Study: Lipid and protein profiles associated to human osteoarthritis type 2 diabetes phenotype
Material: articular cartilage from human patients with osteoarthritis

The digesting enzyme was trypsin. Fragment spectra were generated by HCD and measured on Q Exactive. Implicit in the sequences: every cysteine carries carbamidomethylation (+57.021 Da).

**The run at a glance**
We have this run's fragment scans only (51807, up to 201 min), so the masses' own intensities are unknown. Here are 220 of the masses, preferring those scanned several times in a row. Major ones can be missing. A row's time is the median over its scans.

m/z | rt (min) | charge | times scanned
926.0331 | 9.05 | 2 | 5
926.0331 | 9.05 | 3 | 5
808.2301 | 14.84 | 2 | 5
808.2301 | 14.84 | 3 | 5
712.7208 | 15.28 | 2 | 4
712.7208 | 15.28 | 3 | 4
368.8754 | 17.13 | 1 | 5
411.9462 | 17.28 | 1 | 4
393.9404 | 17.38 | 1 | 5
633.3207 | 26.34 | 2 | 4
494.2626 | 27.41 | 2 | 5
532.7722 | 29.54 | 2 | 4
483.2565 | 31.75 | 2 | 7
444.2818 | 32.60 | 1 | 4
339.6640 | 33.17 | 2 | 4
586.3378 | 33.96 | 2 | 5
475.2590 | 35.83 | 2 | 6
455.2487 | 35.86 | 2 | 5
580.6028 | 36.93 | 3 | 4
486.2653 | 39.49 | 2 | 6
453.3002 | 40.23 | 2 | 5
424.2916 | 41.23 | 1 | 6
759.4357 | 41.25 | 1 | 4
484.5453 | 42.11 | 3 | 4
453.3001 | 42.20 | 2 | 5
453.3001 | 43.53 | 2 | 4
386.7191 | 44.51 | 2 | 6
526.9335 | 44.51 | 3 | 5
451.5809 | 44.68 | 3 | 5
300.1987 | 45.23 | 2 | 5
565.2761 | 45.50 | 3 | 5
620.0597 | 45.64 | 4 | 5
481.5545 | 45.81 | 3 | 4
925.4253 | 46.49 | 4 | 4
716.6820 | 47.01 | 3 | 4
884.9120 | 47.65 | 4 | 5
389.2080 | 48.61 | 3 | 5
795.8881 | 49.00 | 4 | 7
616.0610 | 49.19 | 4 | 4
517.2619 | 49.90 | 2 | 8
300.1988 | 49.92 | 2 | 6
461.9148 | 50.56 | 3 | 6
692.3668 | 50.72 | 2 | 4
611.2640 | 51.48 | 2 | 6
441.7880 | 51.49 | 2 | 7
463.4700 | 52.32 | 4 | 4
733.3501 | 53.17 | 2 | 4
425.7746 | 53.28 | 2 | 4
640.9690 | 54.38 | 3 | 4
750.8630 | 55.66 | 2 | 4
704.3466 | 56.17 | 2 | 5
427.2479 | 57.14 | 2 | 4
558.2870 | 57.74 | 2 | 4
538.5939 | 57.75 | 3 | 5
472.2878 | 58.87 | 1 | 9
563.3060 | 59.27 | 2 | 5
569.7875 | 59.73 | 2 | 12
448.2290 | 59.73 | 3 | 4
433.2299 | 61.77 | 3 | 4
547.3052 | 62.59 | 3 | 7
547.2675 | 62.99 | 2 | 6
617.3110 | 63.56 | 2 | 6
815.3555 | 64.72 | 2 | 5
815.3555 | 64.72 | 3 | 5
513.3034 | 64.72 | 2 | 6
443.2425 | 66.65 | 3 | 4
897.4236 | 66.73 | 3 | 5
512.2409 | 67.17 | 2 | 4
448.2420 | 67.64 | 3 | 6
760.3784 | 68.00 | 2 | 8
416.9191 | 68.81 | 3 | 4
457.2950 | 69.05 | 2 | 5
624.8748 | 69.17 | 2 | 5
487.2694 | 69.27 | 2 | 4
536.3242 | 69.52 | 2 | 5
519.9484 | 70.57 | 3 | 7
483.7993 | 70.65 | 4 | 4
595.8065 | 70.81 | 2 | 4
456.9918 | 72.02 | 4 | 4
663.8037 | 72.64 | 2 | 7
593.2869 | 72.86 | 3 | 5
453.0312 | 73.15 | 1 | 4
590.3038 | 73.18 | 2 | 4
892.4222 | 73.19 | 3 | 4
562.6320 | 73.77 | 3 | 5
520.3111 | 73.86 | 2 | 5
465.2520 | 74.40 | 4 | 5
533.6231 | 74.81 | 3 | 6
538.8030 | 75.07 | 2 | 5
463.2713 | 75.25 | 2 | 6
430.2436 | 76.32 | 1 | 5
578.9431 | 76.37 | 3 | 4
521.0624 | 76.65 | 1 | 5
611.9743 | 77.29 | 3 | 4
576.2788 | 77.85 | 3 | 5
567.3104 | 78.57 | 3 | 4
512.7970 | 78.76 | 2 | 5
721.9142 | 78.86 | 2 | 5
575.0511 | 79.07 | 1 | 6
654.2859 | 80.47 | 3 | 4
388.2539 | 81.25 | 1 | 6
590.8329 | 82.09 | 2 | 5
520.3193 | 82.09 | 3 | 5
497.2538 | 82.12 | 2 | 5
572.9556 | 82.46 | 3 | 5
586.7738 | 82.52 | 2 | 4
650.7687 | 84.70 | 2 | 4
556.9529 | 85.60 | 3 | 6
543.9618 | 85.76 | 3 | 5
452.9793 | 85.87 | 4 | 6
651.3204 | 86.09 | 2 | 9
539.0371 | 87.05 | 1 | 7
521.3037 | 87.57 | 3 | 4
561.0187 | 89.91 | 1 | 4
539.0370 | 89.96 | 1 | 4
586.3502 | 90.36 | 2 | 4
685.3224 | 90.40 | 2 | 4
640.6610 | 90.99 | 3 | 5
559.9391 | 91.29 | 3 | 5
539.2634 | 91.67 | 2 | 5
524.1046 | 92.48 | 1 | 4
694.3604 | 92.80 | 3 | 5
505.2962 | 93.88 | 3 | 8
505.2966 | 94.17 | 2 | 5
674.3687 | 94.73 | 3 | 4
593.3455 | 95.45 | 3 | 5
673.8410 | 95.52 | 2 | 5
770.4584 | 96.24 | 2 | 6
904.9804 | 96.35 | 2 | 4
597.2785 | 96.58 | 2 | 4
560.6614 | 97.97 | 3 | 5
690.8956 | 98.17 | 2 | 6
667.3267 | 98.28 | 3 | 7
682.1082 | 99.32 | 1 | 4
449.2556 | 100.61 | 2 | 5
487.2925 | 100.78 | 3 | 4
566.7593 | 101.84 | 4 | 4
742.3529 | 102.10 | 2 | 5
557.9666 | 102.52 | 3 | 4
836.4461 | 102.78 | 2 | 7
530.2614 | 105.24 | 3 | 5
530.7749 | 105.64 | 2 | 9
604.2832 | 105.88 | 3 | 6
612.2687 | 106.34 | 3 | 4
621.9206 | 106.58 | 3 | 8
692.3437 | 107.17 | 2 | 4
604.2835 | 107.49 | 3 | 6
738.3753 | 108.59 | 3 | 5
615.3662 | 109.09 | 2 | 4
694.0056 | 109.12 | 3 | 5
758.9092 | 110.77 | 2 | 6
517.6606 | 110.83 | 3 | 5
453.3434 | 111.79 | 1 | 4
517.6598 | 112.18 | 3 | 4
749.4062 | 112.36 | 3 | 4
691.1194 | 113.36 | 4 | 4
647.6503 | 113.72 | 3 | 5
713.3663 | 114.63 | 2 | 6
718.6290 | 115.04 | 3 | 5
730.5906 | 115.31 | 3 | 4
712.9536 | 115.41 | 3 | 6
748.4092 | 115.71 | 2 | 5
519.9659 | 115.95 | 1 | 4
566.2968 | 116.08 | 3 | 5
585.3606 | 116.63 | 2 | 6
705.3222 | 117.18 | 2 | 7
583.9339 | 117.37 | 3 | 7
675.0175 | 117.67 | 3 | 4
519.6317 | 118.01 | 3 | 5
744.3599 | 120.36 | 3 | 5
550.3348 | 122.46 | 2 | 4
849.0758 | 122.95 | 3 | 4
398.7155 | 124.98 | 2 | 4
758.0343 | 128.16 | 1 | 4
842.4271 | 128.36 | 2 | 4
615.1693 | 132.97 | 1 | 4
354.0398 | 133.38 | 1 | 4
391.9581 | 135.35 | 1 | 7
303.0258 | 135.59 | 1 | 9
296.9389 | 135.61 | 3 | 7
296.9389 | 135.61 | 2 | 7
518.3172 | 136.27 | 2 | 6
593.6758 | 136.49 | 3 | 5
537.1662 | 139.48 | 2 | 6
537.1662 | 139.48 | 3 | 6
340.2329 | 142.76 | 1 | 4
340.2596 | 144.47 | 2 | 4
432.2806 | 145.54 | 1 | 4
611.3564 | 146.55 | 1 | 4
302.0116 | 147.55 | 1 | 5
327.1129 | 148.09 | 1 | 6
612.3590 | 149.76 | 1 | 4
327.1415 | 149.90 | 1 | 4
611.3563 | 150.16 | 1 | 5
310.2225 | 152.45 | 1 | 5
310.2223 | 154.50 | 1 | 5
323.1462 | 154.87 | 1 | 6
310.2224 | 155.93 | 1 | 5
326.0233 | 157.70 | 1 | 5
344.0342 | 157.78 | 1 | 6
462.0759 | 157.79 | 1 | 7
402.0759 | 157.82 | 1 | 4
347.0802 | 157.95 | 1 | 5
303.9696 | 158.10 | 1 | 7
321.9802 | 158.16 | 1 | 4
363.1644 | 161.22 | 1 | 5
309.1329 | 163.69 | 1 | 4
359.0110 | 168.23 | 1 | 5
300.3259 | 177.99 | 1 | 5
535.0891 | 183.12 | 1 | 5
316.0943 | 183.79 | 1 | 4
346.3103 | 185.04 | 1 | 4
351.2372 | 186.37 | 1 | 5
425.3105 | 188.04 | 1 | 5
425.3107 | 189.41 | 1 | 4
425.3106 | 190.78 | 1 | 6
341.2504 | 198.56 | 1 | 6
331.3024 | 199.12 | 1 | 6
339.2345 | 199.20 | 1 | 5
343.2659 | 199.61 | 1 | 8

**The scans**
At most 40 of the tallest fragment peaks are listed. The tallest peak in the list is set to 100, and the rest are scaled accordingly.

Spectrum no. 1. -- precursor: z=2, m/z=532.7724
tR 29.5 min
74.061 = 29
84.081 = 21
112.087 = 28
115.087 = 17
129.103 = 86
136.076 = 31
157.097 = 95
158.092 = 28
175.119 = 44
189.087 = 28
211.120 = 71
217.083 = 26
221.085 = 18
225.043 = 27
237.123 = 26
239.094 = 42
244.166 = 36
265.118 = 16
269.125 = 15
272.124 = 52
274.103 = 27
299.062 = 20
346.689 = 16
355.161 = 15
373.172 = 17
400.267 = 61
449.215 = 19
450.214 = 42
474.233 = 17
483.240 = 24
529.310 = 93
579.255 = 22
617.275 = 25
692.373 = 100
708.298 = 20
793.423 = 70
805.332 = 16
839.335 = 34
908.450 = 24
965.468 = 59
Candidates, best first: {"VGDTYERPK": "99%"}
Protein: Fibronectin (FN1, P02751)
Explained peaks: 74.061 (imm T) | 84.081 (imm K-NH3) | 112.087 (imm R-NH3) | 129.103 (a2) | 136.076 (imm Y) | 157.097 (b2) | 189.087 (internal DT-CO) | 217.083 (internal DT) | 237.123 (internal TY-CO) | 244.166 (y2) | 265.118 (internal TY) | 272.124 (b3) | 274.103 (internal GDT) | 346.689 (y5^2+) | 355.161 (b4-H2O) | 373.172 (b4) | 400.267 (y3) | 449.215 (internal YER) | 474.233 (y8-H2O^2+) | 483.240 (y8^2+) | 529.310 (y4) | 692.373 (y5) | 793.423 (y6) | 908.450 (y7) | 965.468 (y8)

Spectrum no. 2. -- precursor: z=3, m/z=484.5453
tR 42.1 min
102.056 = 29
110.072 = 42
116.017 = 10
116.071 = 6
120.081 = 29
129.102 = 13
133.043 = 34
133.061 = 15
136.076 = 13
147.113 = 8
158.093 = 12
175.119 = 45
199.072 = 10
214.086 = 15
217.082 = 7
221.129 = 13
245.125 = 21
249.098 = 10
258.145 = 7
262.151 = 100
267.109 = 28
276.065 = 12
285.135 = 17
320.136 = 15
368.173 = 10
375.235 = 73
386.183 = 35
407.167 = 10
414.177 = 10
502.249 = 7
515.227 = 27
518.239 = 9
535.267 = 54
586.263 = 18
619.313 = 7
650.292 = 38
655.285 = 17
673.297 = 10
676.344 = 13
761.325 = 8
Candidates, best first: {"TFHEASEDCISR": "99%"}
Protein: Tetranectin (CLEC3B, P05452)
Explained peaks: 102.056 (imm E) | 110.072 (imm H) | 120.081 (imm F) | 133.043 (imm C(cam)) | 158.093 (y1-NH3) | 175.119 (y1) | 199.072 (internal SE-H2O) | 217.082 (internal SE) | 221.129 (a2) | 245.125 (y2-NH3) | 249.098 (internal HE-H2O) | 262.151 (y2) | 267.109 (internal HE) | 276.065 (internal DC) | 285.135 (internal FH) | 368.173 (b3-H2O) | 375.235 (y3) | 386.183 (b3) | 414.177 (internal FHE) | 515.227 (b4) | 518.239 (y4-NH3) | 535.267 (y4) | 586.263 (b5) | 650.292 (y5) | 655.285 (b6-H2O) | 673.297 (b6) | 761.325 (y6-H2O)

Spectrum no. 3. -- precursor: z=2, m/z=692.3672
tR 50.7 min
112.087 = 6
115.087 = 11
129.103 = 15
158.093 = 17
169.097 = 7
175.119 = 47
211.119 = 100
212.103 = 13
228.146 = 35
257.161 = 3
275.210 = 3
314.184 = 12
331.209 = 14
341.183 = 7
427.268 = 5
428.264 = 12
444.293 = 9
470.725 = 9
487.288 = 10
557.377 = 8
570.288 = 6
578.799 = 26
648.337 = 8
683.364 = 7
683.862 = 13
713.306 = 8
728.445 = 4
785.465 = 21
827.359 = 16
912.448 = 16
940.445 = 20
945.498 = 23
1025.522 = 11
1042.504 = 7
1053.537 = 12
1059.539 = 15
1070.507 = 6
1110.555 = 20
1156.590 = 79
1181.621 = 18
Candidates, best first: {"ARPNCGGNLLGVR": "99%"}
Protein: Aggrecan core protein (ACAN, P16112)
Explained peaks: 112.087 (imm R-NH3) | 158.093 (y1-NH3) | 175.119 (y1) | 211.119 (b2-NH3) | 212.103 (internal PN) | 228.146 (b2) | 257.161 (y2-NH3) | 314.184 (y3-NH3) | 331.209 (y3) | 427.268 (y4-NH3) | 444.293 (y4) | 470.725 (b9^2+) | 557.377 (y5) | 570.288 (y11-NH3^2+) | 578.799 (y11^2+) | 648.337 (y12-NH3^2+) | 683.364 (precursor-H2O^2+) | 683.862 (precursor-NH3^2+) | 728.445 (y7) | 785.465 (y8) | 827.359 (b8) | 912.448 (a9) | 940.445 (b9) | 945.498 (y9) | 1042.504 (y10-NH3) | 1053.537 (b10) | 1059.539 (y10) | 1110.555 (b11) | 1156.590 (y11)

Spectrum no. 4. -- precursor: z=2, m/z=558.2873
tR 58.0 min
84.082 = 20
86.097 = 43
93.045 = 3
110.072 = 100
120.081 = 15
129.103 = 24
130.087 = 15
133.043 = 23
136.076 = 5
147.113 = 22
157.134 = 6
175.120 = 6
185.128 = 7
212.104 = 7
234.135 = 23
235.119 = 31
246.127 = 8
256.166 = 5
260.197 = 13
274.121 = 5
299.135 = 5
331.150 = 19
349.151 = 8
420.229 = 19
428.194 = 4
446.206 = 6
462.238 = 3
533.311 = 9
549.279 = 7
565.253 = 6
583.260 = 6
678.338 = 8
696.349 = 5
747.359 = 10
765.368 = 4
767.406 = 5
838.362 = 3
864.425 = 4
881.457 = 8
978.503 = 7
Candidates, best first: {"HPNSFICLK": "99%"}
Protein: Mimecan (OGN, P20774)
Explained peaks: 84.082 (imm K-NH3) | 86.097 (imm L/I) | 110.072 (imm H) | 120.081 (imm F) | 129.103 (y1-H2O) | 130.087 (y1-NH3) | 133.043 (imm C(cam)) | 147.113 (y1) | 212.104 (internal PN) | 235.119 (b2) | 246.127 (internal IC-CO) | 260.197 (y2) | 274.121 (internal IC) | 299.135 (internal PNS) | 331.150 (b3-H2O) | 349.151 (internal NSF) | 420.229 (y3) | 446.206 (internal PNSF) | 462.238 (internal NSFI) | 533.311 (y4) | 549.279 (precursor-H2O^2+) | 565.253 (b5-H2O) | 583.260 (b5) | 678.338 (b6-H2O) | 696.349 (b6) | 767.406 (y6) | 838.362 (b7-H2O) | 864.425 (y7-NH3) | 881.457 (y7) | 978.503 (y8)

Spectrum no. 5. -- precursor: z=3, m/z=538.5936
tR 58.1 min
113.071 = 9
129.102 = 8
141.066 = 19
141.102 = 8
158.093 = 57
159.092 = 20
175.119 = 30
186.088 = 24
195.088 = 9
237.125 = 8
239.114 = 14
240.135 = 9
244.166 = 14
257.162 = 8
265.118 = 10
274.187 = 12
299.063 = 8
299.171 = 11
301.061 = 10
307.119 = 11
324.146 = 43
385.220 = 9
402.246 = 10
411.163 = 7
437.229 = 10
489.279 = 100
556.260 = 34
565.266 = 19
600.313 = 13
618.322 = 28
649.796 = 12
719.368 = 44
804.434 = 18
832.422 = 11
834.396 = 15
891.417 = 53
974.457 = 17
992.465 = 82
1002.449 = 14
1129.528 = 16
Candidates, best first: {"NALWHTGDTESQVR": "99%"}
Protein: Cartilage oligomeric matrix protein (COMP, P49747)
Explained peaks: 158.093 (a2) | 159.092 (imm W) | 175.119 (y1) | 186.088 (b2) | 239.114 (internal HT) | 257.162 (y2-NH3) | 274.187 (y2) | 299.171 (b3) | 324.146 (internal WH) | 385.220 (y3-NH3) | 402.246 (y3) | 411.163 (internal HTGD) | 437.229 (internal LWH) | 489.279 (y4) | 556.260 (y10-H2O^2+) | 565.266 (y10^2+) | 600.313 (y5-H2O) | 618.322 (y5) | 649.796 (y11-NH3^2+) | 719.368 (y6) | 834.396 (y7) | 891.417 (y8) | 974.457 (y9-H2O) | 992.465 (y9) | 1129.528 (y10)

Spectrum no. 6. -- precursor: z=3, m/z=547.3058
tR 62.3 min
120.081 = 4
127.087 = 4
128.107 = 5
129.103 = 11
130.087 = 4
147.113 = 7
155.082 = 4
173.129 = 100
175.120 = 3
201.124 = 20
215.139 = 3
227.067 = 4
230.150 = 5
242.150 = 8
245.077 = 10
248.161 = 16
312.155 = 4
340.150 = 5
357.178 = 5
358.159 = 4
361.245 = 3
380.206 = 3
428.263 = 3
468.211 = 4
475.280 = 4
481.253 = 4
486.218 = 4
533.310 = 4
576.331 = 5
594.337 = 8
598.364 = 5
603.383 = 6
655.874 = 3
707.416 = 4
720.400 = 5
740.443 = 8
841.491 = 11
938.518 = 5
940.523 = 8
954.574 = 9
Candidates, best first: {"SLEDLQLTHNKITK": "99%"}
Protein: Lumican (LUM, P51884)
Explained peaks: 129.103 (y1-H2O) | 130.087 (y1-NH3) | 147.113 (y1) | 173.129 (a2) | 201.124 (b2) | 215.139 (internal LT) | 227.067 (internal ED-H2O) | 230.150 (y2-H2O) | 242.150 (internal LQ) | 245.077 (internal ED) | 248.161 (y2) | 312.155 (b3-H2O) | 340.150 (internal LED-H2O) | 357.178 (internal DLQ) | 358.159 (internal LED) | 361.245 (y3) | 380.206 (internal HNK) | 481.253 (internal THNK) | 486.218 (internal EDLQ) | 533.310 (y9-NH3^2+) | 598.364 (y10^2+) | 603.383 (y5) | 655.874 (y11^2+) | 720.400 (y12^2+) | 740.443 (y6) | 841.491 (y7) | 954.574 (y8)

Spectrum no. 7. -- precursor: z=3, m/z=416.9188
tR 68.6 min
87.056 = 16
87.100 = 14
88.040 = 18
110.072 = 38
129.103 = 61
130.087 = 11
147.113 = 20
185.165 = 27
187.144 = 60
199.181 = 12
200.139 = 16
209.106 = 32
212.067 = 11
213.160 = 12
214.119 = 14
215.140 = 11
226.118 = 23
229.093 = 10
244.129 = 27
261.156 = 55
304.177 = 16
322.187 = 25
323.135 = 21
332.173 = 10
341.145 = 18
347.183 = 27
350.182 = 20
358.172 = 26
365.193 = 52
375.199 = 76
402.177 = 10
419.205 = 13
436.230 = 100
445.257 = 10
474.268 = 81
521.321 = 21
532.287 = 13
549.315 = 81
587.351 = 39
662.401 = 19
Candidates, best first: {"NLHALILVNNK": "99%"}
Protein: Decorin (DCN, P07585)
Explained peaks: 87.056 (a1) | 110.072 (imm H) | 129.103 (y1-H2O) | 130.087 (y1-NH3) | 147.113 (y1) | 185.165 (internal LV-CO) | 200.139 (a2) | 213.160 (internal LV) | 214.119 (internal VN) | 229.093 (internal NN) | 244.129 (y2-NH3) | 261.156 (y2) | 322.187 (internal LHA) | 347.183 (b3-H2O) | 358.172 (y3-NH3) | 365.193 (b3) | 375.199 (y3) | 419.205 (b4-NH3) | 436.230 (b4) | 474.268 (y4) | 521.321 (a5) | 532.287 (b5-NH3) | 549.315 (b5) | 587.351 (y5) | 662.401 (b6)

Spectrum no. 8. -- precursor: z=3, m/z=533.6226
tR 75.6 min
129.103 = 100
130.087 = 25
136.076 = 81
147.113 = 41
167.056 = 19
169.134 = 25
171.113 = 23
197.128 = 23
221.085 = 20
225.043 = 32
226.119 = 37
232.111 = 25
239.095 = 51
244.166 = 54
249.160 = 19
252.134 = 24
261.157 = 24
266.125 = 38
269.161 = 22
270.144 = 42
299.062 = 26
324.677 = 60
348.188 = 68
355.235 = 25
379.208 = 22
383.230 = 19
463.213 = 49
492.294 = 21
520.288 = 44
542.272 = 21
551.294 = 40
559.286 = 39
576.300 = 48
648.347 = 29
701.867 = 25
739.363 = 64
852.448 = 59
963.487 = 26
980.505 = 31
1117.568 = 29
Candidates, best first: {"VPTAIHQLYLDSNK": "99%"}
Protein: Prolargin (PRELP, P51888)
Explained peaks: 129.103 (y1-H2O) | 130.087 (y1-NH3) | 136.076 (imm Y) | 147.113 (y1) | 169.134 (a2) | 197.128 (b2) | 232.111 (y4^2+) | 252.134 (internal PTA-H2O) | 261.157 (y2) | 266.125 (internal HQ) | 270.144 (internal PTA) | 348.188 (y3) | 379.208 (internal IHQ) | 383.230 (internal PTAI) | 463.213 (y4) | 492.294 (internal IHQL) | 520.288 (internal PTAIH) | 542.272 (internal HQLY) | 559.286 (y9^2+) | 576.300 (y5) | 648.347 (internal PTAIHQ) | 701.867 (y12^2+) | 739.363 (y6) | 852.448 (y7) | 963.487 (y8-NH3) | 980.505 (y8) | 1117.568 (y9)

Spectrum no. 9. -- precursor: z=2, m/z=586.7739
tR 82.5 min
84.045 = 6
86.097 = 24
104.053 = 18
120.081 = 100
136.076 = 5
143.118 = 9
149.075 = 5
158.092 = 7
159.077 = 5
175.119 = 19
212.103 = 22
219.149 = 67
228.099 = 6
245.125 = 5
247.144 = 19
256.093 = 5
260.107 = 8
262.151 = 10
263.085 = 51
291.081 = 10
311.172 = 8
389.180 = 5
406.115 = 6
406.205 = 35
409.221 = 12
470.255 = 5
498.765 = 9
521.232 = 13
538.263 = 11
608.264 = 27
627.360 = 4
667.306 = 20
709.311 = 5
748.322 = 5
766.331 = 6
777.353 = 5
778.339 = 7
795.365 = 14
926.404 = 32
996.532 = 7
Candidates, best first: {"FVMQEEFSR": "99%"}
Protein: Protein disulfide-isomerase A3 (PDIA3, P30101)
Explained peaks: 84.045 (imm E-H2O) | 104.053 (imm M) | 120.081 (imm F) | 158.092 (y1-NH3) | 175.119 (y1) | 219.149 (a2) | 245.125 (y2-NH3) | 247.144 (b2) | 260.107 (internal MQ) | 262.151 (y2) | 389.180 (y6-H2O^2+) | 409.221 (y3) | 521.232 (y4-NH3) | 538.263 (y4) | 667.306 (y5) | 777.353 (y6-H2O) | 778.339 (y6-NH3) | 795.365 (y6) | 926.404 (y7)

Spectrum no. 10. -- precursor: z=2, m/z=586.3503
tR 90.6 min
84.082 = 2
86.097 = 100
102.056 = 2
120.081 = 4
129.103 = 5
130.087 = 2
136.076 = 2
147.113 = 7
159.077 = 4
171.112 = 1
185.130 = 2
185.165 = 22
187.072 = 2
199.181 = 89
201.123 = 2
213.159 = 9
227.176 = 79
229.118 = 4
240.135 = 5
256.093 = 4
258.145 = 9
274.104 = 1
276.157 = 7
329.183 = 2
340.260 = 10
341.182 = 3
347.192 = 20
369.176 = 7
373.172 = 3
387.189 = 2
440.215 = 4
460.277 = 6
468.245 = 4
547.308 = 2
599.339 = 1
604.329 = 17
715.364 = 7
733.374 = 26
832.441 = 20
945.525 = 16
Candidates, best first: {"LLLVEGSIAEK": "99%"}
Protein: Secreted frizzled-related protein 3 (FRZB, Q92765)
Explained peaks: 84.082 (imm K-NH3) | 86.097 (imm L/I) | 102.056 (imm E) | 129.103 (y1-H2O) | 130.087 (y1-NH3) | 147.113 (y1) | 159.077 (internal EG-CO) | 185.130 (internal IA) | 185.165 (internal LV-CO) | 187.072 (internal EG) | 199.181 (a2) | 201.123 (internal SI) | 213.159 (internal LV) | 227.176 (b2) | 229.118 (internal VE) | 256.093 (internal EGS-H2O) | 258.145 (y2-H2O) | 274.104 (internal EGS) | 276.157 (y2) | 329.183 (y3-H2O) | 340.260 (b3) | 347.192 (y3) | 373.172 (internal VEGS) | 387.189 (internal EGSI) | 460.277 (y4) | 547.308 (y5) | 604.329 (y6) | 715.364 (y7-H2O) | 733.374 (y7) | 832.441 (y8) | 945.525 (y9)

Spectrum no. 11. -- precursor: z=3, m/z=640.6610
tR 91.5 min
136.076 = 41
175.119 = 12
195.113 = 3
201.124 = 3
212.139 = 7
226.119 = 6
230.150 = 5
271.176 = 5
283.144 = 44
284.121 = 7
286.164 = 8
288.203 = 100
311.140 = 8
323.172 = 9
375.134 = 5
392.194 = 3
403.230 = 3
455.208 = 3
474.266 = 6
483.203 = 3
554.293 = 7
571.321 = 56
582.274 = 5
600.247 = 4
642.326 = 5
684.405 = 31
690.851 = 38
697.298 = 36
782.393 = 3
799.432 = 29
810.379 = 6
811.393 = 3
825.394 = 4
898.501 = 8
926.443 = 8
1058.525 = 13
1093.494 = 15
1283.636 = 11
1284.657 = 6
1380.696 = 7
Candidates, best first: {"FYTKPPQCVDIPADLR": "99%"}
Protein: Secreted frizzled-related protein 1 (SFRP1, Q8N474)
Explained peaks: 136.076 (imm Y) | 175.119 (y1) | 195.113 (internal PP) | 212.139 (internal TK-H2O) | 226.119 (internal PQ) | 230.150 (internal TK) | 271.176 (y2-NH3) | 283.144 (a2) | 286.164 (y5^2+) | 288.203 (y2) | 311.140 (b2) | 323.172 (internal PPQ) | 375.134 (internal CVD) | 403.230 (y3) | 474.266 (y4) | 483.203 (internal PPQC) | 554.293 (y5-NH3) | 571.321 (y5) | 582.274 (internal PPQCV) | 600.247 (internal PQCVD) | 642.326 (y11^2+) | 684.405 (y6) | 690.851 (y12^2+) | 697.298 (internal PPQCVD) | 799.432 (y7) | 898.501 (y8) | 1058.525 (y9) | 1283.636 (y11) | 1380.696 (y12)

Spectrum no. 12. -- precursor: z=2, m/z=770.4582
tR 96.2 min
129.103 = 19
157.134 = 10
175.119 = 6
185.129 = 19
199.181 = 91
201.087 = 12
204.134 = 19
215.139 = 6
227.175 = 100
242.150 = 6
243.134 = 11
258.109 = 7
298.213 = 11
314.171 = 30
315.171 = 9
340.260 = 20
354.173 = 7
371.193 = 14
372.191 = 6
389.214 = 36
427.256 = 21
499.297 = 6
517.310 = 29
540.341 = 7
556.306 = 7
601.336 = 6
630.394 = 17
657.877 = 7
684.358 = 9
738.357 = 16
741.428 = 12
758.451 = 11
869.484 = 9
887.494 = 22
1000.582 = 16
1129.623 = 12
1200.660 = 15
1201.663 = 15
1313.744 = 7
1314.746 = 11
Candidates, best first: {"ILLAELEQLKGQGK": "99%"}
Protein: Vimentin (VIM, P08670)
Explained peaks: 129.103 (y1-H2O) | 157.134 (internal LA-CO) | 185.129 (internal LA) | 199.181 (a2) | 201.087 (internal AE) | 204.134 (y2) | 215.139 (internal EL-CO) | 227.175 (b2) | 242.150 (internal QL) | 243.134 (internal EL) | 258.109 (internal EQ) | 298.213 (internal LLA) | 314.171 (internal LAE) | 315.171 (y3-NH3) | 340.260 (b3) | 371.193 (internal LEQ) | 372.191 (y4-NH3) | 389.214 (y4) | 427.256 (internal LLAE) | 517.310 (y5) | 540.341 (b5) | 556.306 (y10-H2O^2+) | 630.394 (y6) | 741.428 (y7-NH3) | 758.451 (y7) | 869.484 (y8-H2O) | 887.494 (y8) | 1000.582 (y9) | 1129.623 (y10) | 1200.660 (y11) | 1201.663 (y11 isotope) | 1313.744 (y12) | 1314.746 (y12 isotope)

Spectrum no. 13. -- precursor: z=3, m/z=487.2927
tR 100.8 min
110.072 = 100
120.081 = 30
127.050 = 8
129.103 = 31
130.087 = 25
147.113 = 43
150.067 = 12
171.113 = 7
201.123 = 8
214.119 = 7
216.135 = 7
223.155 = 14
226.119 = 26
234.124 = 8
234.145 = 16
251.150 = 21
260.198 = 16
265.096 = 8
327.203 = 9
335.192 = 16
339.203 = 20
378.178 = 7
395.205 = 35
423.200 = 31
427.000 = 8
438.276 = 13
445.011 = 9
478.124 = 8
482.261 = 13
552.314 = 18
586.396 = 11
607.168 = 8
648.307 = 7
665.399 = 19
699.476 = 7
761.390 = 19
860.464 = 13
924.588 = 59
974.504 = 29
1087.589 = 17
Candidates, best first: {"IGDLHPQIVNLLK": "99%"}
Protein: Collagen alpha-3(VI) chain (COL6A3, P12111)
Explained peaks: 110.072 (imm H) | 129.103 (y1-H2O) | 130.087 (y1-NH3) | 147.113 (y1) | 171.113 (b2) | 260.198 (y2) | 327.203 (internal IVN) | 339.203 (internal PQI) | 423.200 (internal GDLH) | 552.314 (internal PQIVN) | 586.396 (y5) | 665.399 (internal PQIVNL) | 699.476 (y6) | 761.390 (b7) | 924.588 (y8) | 1087.589 (b10)

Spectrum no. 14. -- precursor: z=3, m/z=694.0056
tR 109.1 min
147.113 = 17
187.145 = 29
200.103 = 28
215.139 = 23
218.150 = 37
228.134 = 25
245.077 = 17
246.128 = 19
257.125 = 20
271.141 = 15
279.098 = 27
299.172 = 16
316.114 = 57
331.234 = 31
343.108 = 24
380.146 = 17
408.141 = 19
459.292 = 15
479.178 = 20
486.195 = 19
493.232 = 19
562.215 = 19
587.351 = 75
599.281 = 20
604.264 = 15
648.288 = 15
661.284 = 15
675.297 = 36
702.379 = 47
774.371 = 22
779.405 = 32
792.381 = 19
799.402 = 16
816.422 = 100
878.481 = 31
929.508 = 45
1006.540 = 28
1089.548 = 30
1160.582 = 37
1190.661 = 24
Candidates, best first: {"LTYDEAVQACLNDGAQIAK": "99%"}
Protein: Hyaluronan and proteoglycan link protein 1 (HAPLN1, P10915)
Explained peaks: 147.113 (y1) | 187.145 (a2) | 200.103 (internal QA) | 215.139 (b2) | 218.150 (y2) | 228.134 (internal VQ) | 245.077 (internal DE) | 257.125 (internal GAQ) | 279.098 (internal YD) | 299.172 (internal AVQ) | 316.114 (internal DEA) | 331.234 (y3) | 380.146 (internal TYD) | 408.141 (internal YDE) | 459.292 (y4) | 479.178 (internal YDEA) | 493.232 (b4) | 587.351 (y6) | 604.264 (b5-H2O) | 675.297 (b6-H2O) | 702.379 (y7) | 774.371 (b7-H2O) | 792.381 (b7) | 799.402 (y8-NH3) | 816.422 (y8) | 929.508 (y9) | 1089.548 (y10) | 1160.582 (y11)

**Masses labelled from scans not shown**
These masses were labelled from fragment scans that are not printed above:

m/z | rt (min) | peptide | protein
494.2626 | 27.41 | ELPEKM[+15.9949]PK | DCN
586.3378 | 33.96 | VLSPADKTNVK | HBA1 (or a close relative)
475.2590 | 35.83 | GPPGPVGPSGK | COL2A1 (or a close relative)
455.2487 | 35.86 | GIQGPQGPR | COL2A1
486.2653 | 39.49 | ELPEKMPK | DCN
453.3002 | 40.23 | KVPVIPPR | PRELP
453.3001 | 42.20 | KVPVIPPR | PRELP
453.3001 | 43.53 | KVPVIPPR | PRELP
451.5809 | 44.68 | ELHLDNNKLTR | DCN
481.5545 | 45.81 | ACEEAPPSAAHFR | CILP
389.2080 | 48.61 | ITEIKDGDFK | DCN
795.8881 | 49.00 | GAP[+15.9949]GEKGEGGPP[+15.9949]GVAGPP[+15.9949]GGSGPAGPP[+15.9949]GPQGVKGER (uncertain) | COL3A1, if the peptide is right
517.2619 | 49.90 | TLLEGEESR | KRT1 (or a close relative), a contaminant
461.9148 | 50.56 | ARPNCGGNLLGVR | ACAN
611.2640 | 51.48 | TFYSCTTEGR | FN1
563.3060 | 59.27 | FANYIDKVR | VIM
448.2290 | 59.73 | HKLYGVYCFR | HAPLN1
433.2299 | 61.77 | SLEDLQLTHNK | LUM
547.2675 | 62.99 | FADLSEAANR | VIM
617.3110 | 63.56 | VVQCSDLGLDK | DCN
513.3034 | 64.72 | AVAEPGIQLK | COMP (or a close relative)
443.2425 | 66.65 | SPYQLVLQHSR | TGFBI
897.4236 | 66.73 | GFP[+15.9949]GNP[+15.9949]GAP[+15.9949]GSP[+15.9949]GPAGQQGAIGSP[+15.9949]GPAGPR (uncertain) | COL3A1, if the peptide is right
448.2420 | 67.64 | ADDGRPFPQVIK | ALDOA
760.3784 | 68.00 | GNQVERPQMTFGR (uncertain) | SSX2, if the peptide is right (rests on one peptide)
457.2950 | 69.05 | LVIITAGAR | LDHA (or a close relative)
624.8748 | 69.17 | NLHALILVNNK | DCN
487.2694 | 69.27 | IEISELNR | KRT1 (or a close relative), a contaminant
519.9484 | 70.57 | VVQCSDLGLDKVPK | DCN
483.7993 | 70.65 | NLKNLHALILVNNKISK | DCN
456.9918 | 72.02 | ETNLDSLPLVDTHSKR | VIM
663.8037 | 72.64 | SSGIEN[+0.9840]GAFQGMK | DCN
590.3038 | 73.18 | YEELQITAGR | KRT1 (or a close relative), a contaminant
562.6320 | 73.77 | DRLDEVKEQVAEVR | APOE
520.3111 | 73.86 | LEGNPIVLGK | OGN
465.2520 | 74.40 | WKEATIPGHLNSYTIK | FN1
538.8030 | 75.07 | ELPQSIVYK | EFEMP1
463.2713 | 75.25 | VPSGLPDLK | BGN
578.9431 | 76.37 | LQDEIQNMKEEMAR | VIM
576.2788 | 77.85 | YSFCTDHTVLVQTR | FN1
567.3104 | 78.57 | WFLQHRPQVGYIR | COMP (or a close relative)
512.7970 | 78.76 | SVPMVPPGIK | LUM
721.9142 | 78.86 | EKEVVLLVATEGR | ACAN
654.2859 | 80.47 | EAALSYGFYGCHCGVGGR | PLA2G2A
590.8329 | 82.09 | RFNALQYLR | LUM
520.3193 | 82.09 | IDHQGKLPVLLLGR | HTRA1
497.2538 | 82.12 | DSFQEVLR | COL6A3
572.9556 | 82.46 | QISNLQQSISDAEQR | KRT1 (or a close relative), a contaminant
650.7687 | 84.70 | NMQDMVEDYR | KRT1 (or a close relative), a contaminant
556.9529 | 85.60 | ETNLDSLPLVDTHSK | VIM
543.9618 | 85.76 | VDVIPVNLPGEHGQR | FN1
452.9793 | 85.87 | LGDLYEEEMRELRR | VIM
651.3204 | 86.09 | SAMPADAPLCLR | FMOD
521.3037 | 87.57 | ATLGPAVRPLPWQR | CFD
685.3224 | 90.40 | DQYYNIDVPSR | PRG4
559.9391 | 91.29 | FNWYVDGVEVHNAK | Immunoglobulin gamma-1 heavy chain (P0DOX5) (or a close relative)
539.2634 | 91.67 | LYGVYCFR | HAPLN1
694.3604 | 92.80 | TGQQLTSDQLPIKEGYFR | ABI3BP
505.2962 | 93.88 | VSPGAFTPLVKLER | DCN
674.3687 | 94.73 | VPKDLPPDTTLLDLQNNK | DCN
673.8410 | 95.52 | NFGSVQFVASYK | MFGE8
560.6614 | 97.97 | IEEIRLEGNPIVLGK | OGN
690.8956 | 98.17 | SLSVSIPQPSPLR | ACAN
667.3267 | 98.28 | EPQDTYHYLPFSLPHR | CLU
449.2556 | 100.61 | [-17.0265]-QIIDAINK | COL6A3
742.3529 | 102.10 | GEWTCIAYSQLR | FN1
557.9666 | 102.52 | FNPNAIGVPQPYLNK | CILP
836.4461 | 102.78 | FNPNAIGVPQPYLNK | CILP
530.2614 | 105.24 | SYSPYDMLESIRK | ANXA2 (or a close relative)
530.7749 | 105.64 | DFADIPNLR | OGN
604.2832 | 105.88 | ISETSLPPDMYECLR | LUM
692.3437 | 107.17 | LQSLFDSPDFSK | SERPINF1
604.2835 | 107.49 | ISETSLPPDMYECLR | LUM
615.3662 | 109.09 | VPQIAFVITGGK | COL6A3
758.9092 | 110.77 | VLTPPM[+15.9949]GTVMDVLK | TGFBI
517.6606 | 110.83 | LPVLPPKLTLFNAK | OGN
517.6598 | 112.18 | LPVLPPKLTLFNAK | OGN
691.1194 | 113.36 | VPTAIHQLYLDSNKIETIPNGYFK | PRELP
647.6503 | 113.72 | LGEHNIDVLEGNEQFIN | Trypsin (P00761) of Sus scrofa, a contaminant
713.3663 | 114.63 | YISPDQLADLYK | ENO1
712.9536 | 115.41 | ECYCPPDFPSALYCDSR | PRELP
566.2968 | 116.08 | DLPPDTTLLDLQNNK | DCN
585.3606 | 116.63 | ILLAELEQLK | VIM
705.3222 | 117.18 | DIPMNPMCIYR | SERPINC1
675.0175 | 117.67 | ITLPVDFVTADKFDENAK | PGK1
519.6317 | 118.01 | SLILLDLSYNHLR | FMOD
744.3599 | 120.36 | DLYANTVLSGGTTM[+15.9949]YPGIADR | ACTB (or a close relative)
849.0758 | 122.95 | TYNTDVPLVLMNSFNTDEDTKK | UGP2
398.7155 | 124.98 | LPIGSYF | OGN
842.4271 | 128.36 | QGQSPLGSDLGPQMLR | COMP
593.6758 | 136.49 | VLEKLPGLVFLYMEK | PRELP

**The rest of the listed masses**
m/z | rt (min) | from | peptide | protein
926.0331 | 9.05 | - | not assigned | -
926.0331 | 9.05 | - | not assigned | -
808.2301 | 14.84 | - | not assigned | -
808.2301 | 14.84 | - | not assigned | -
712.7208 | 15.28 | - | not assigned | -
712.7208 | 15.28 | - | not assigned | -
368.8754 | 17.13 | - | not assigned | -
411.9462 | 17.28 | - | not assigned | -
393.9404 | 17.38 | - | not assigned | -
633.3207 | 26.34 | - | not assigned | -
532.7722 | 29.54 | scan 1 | VGDTYERPK | FN1
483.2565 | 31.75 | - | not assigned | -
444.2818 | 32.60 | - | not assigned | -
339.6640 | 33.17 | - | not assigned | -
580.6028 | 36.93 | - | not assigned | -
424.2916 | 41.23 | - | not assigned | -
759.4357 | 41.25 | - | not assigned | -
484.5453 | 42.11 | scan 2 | TFHEASEDCISR | CLEC3B
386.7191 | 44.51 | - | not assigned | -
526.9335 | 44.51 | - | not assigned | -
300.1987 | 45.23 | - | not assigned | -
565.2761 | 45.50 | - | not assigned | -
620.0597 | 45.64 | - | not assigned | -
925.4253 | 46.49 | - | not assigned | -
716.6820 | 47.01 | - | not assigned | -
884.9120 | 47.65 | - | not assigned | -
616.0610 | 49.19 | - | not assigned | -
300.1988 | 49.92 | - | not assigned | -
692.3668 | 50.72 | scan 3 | ARPNCGGNLLGVR | ACAN
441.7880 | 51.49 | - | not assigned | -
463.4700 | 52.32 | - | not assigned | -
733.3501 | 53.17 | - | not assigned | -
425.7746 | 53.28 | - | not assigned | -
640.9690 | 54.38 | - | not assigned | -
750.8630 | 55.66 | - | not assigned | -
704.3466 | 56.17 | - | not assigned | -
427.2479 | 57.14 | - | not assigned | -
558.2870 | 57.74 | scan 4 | HPNSFICLK | OGN
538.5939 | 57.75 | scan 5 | NALWHTGDTESQVR | COMP
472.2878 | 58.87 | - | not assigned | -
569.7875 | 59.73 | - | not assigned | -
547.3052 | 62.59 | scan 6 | SLEDLQLTHNKITK | LUM
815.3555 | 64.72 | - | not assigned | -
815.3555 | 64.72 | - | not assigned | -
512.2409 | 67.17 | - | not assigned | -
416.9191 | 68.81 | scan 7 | NLHALILVNNK | DCN
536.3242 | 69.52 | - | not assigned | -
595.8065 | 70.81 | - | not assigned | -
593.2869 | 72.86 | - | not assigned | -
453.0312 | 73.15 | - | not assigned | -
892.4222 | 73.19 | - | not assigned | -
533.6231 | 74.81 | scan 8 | VPTAIHQLYLDSNK | PRELP
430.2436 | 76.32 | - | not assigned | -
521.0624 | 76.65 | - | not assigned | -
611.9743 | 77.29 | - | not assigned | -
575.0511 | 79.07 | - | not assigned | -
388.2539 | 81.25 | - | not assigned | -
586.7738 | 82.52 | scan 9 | FVMQEEFSR | PDIA3
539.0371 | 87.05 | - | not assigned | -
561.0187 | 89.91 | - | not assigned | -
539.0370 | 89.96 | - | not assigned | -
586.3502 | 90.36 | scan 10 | LLLVEGSIAEK | FRZB
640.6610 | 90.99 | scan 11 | FYTKPPQCVDIPADLR | SFRP1
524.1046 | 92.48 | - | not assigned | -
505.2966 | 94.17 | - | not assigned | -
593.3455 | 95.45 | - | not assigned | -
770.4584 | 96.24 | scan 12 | ILLAELEQLKGQGK | VIM
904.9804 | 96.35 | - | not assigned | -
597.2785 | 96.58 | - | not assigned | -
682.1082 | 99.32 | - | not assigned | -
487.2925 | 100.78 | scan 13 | IGDLHPQIVNLLK | COL6A3
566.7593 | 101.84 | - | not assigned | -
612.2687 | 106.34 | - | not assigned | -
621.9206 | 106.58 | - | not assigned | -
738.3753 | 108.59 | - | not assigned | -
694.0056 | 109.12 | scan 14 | LTYDEAVQACLNDGAQIAK | HAPLN1
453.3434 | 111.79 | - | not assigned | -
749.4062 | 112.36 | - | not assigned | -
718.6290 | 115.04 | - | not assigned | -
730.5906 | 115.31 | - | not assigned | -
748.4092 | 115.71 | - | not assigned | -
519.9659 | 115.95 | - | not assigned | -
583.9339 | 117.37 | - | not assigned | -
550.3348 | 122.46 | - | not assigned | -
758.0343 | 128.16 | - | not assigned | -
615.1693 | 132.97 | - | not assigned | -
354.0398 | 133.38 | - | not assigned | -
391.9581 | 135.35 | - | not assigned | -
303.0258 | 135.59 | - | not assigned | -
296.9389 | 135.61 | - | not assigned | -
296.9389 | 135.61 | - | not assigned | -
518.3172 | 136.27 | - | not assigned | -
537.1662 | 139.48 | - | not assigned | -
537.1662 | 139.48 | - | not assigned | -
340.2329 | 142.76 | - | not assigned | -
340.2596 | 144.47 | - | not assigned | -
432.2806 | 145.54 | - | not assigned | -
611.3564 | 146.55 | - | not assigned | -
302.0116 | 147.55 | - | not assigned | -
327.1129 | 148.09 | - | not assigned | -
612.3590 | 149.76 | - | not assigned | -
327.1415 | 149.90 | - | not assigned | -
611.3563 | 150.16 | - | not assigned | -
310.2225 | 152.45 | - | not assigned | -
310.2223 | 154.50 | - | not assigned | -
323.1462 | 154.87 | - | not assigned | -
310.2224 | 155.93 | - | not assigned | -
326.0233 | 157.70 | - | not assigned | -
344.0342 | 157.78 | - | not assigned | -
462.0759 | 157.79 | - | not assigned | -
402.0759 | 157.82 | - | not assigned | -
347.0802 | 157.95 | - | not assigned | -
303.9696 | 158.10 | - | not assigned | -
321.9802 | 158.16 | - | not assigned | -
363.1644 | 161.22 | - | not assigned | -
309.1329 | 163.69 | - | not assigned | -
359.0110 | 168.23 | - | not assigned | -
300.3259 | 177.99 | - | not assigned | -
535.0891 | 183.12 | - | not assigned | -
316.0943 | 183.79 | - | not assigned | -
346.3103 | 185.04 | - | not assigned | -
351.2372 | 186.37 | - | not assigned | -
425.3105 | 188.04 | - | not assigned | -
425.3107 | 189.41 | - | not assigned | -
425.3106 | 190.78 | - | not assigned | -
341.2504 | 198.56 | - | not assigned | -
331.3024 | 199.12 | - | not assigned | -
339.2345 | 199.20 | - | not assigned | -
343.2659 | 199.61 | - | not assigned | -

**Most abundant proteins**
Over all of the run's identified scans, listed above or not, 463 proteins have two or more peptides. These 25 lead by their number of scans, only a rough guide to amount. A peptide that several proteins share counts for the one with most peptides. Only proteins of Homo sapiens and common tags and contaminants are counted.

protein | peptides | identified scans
Prolargin (PRELP, P51888) | 33 | 428
Aggrecan core protein (ACAN, P16112) | 57 | 283
Vimentin (VIM, P08670) | 63 | 258
Fibronectin (FN1, P02751) | 94 | 244
Collagen alpha-3(VI) chain (COL6A3, P12111) | 113 | 242
Decorin (DCN, P07585) | 40 | 231
Lumican (LUM, P51884) | 22 | 199
Fibromodulin (FMOD, Q06828) | 23 | 188
Clusterin (CLU, P10909) | 36 | 176
Trypsin (P00761, Sus scrofa), a common contaminant | 14 | 170
Keratin, type II cytoskeletal 1 (KRT1, P04264), a common contaminant | 56 | 159
Hyaluronan and proteoglycan link protein 1 (HAPLN1, P10915) | 32 | 120
Cartilage oligomeric matrix protein (COMP, P49747) | 31 | 117
Mimecan (OGN, P20774) | 23 | 116
Collagen alpha-1(II) chain (COL2A1, P02458) | 45 | 114
Cartilage intermediate layer protein 1 (CILP, O75339) | 46 | 106
Collagen alpha-1(III) chain (COL3A1, P02461) | 41 | 105
Albumin (ALB, P02768) | 45 | 101
Apolipoprotein A-IV (APOA4, P06727) | 43 | 99
Annexin A2 (ANXA2, P07355) | 32 | 93
Keratin, type I cytoskeletal 10 (KRT10, P13645), a common contaminant | 35 | 87
Keratin, type I cytoskeletal 9 (KRT9, P35527), a common contaminant | 25 | 81
Glyceraldehyde-3-phosphate dehydrogenase (GAPDH, P04406) | 22 | 78
Alpha-enolase (ENO1, P06733) | 25 | 71
Collagen alpha-1(VI) chain (COL6A1, P12109) | 27 | 70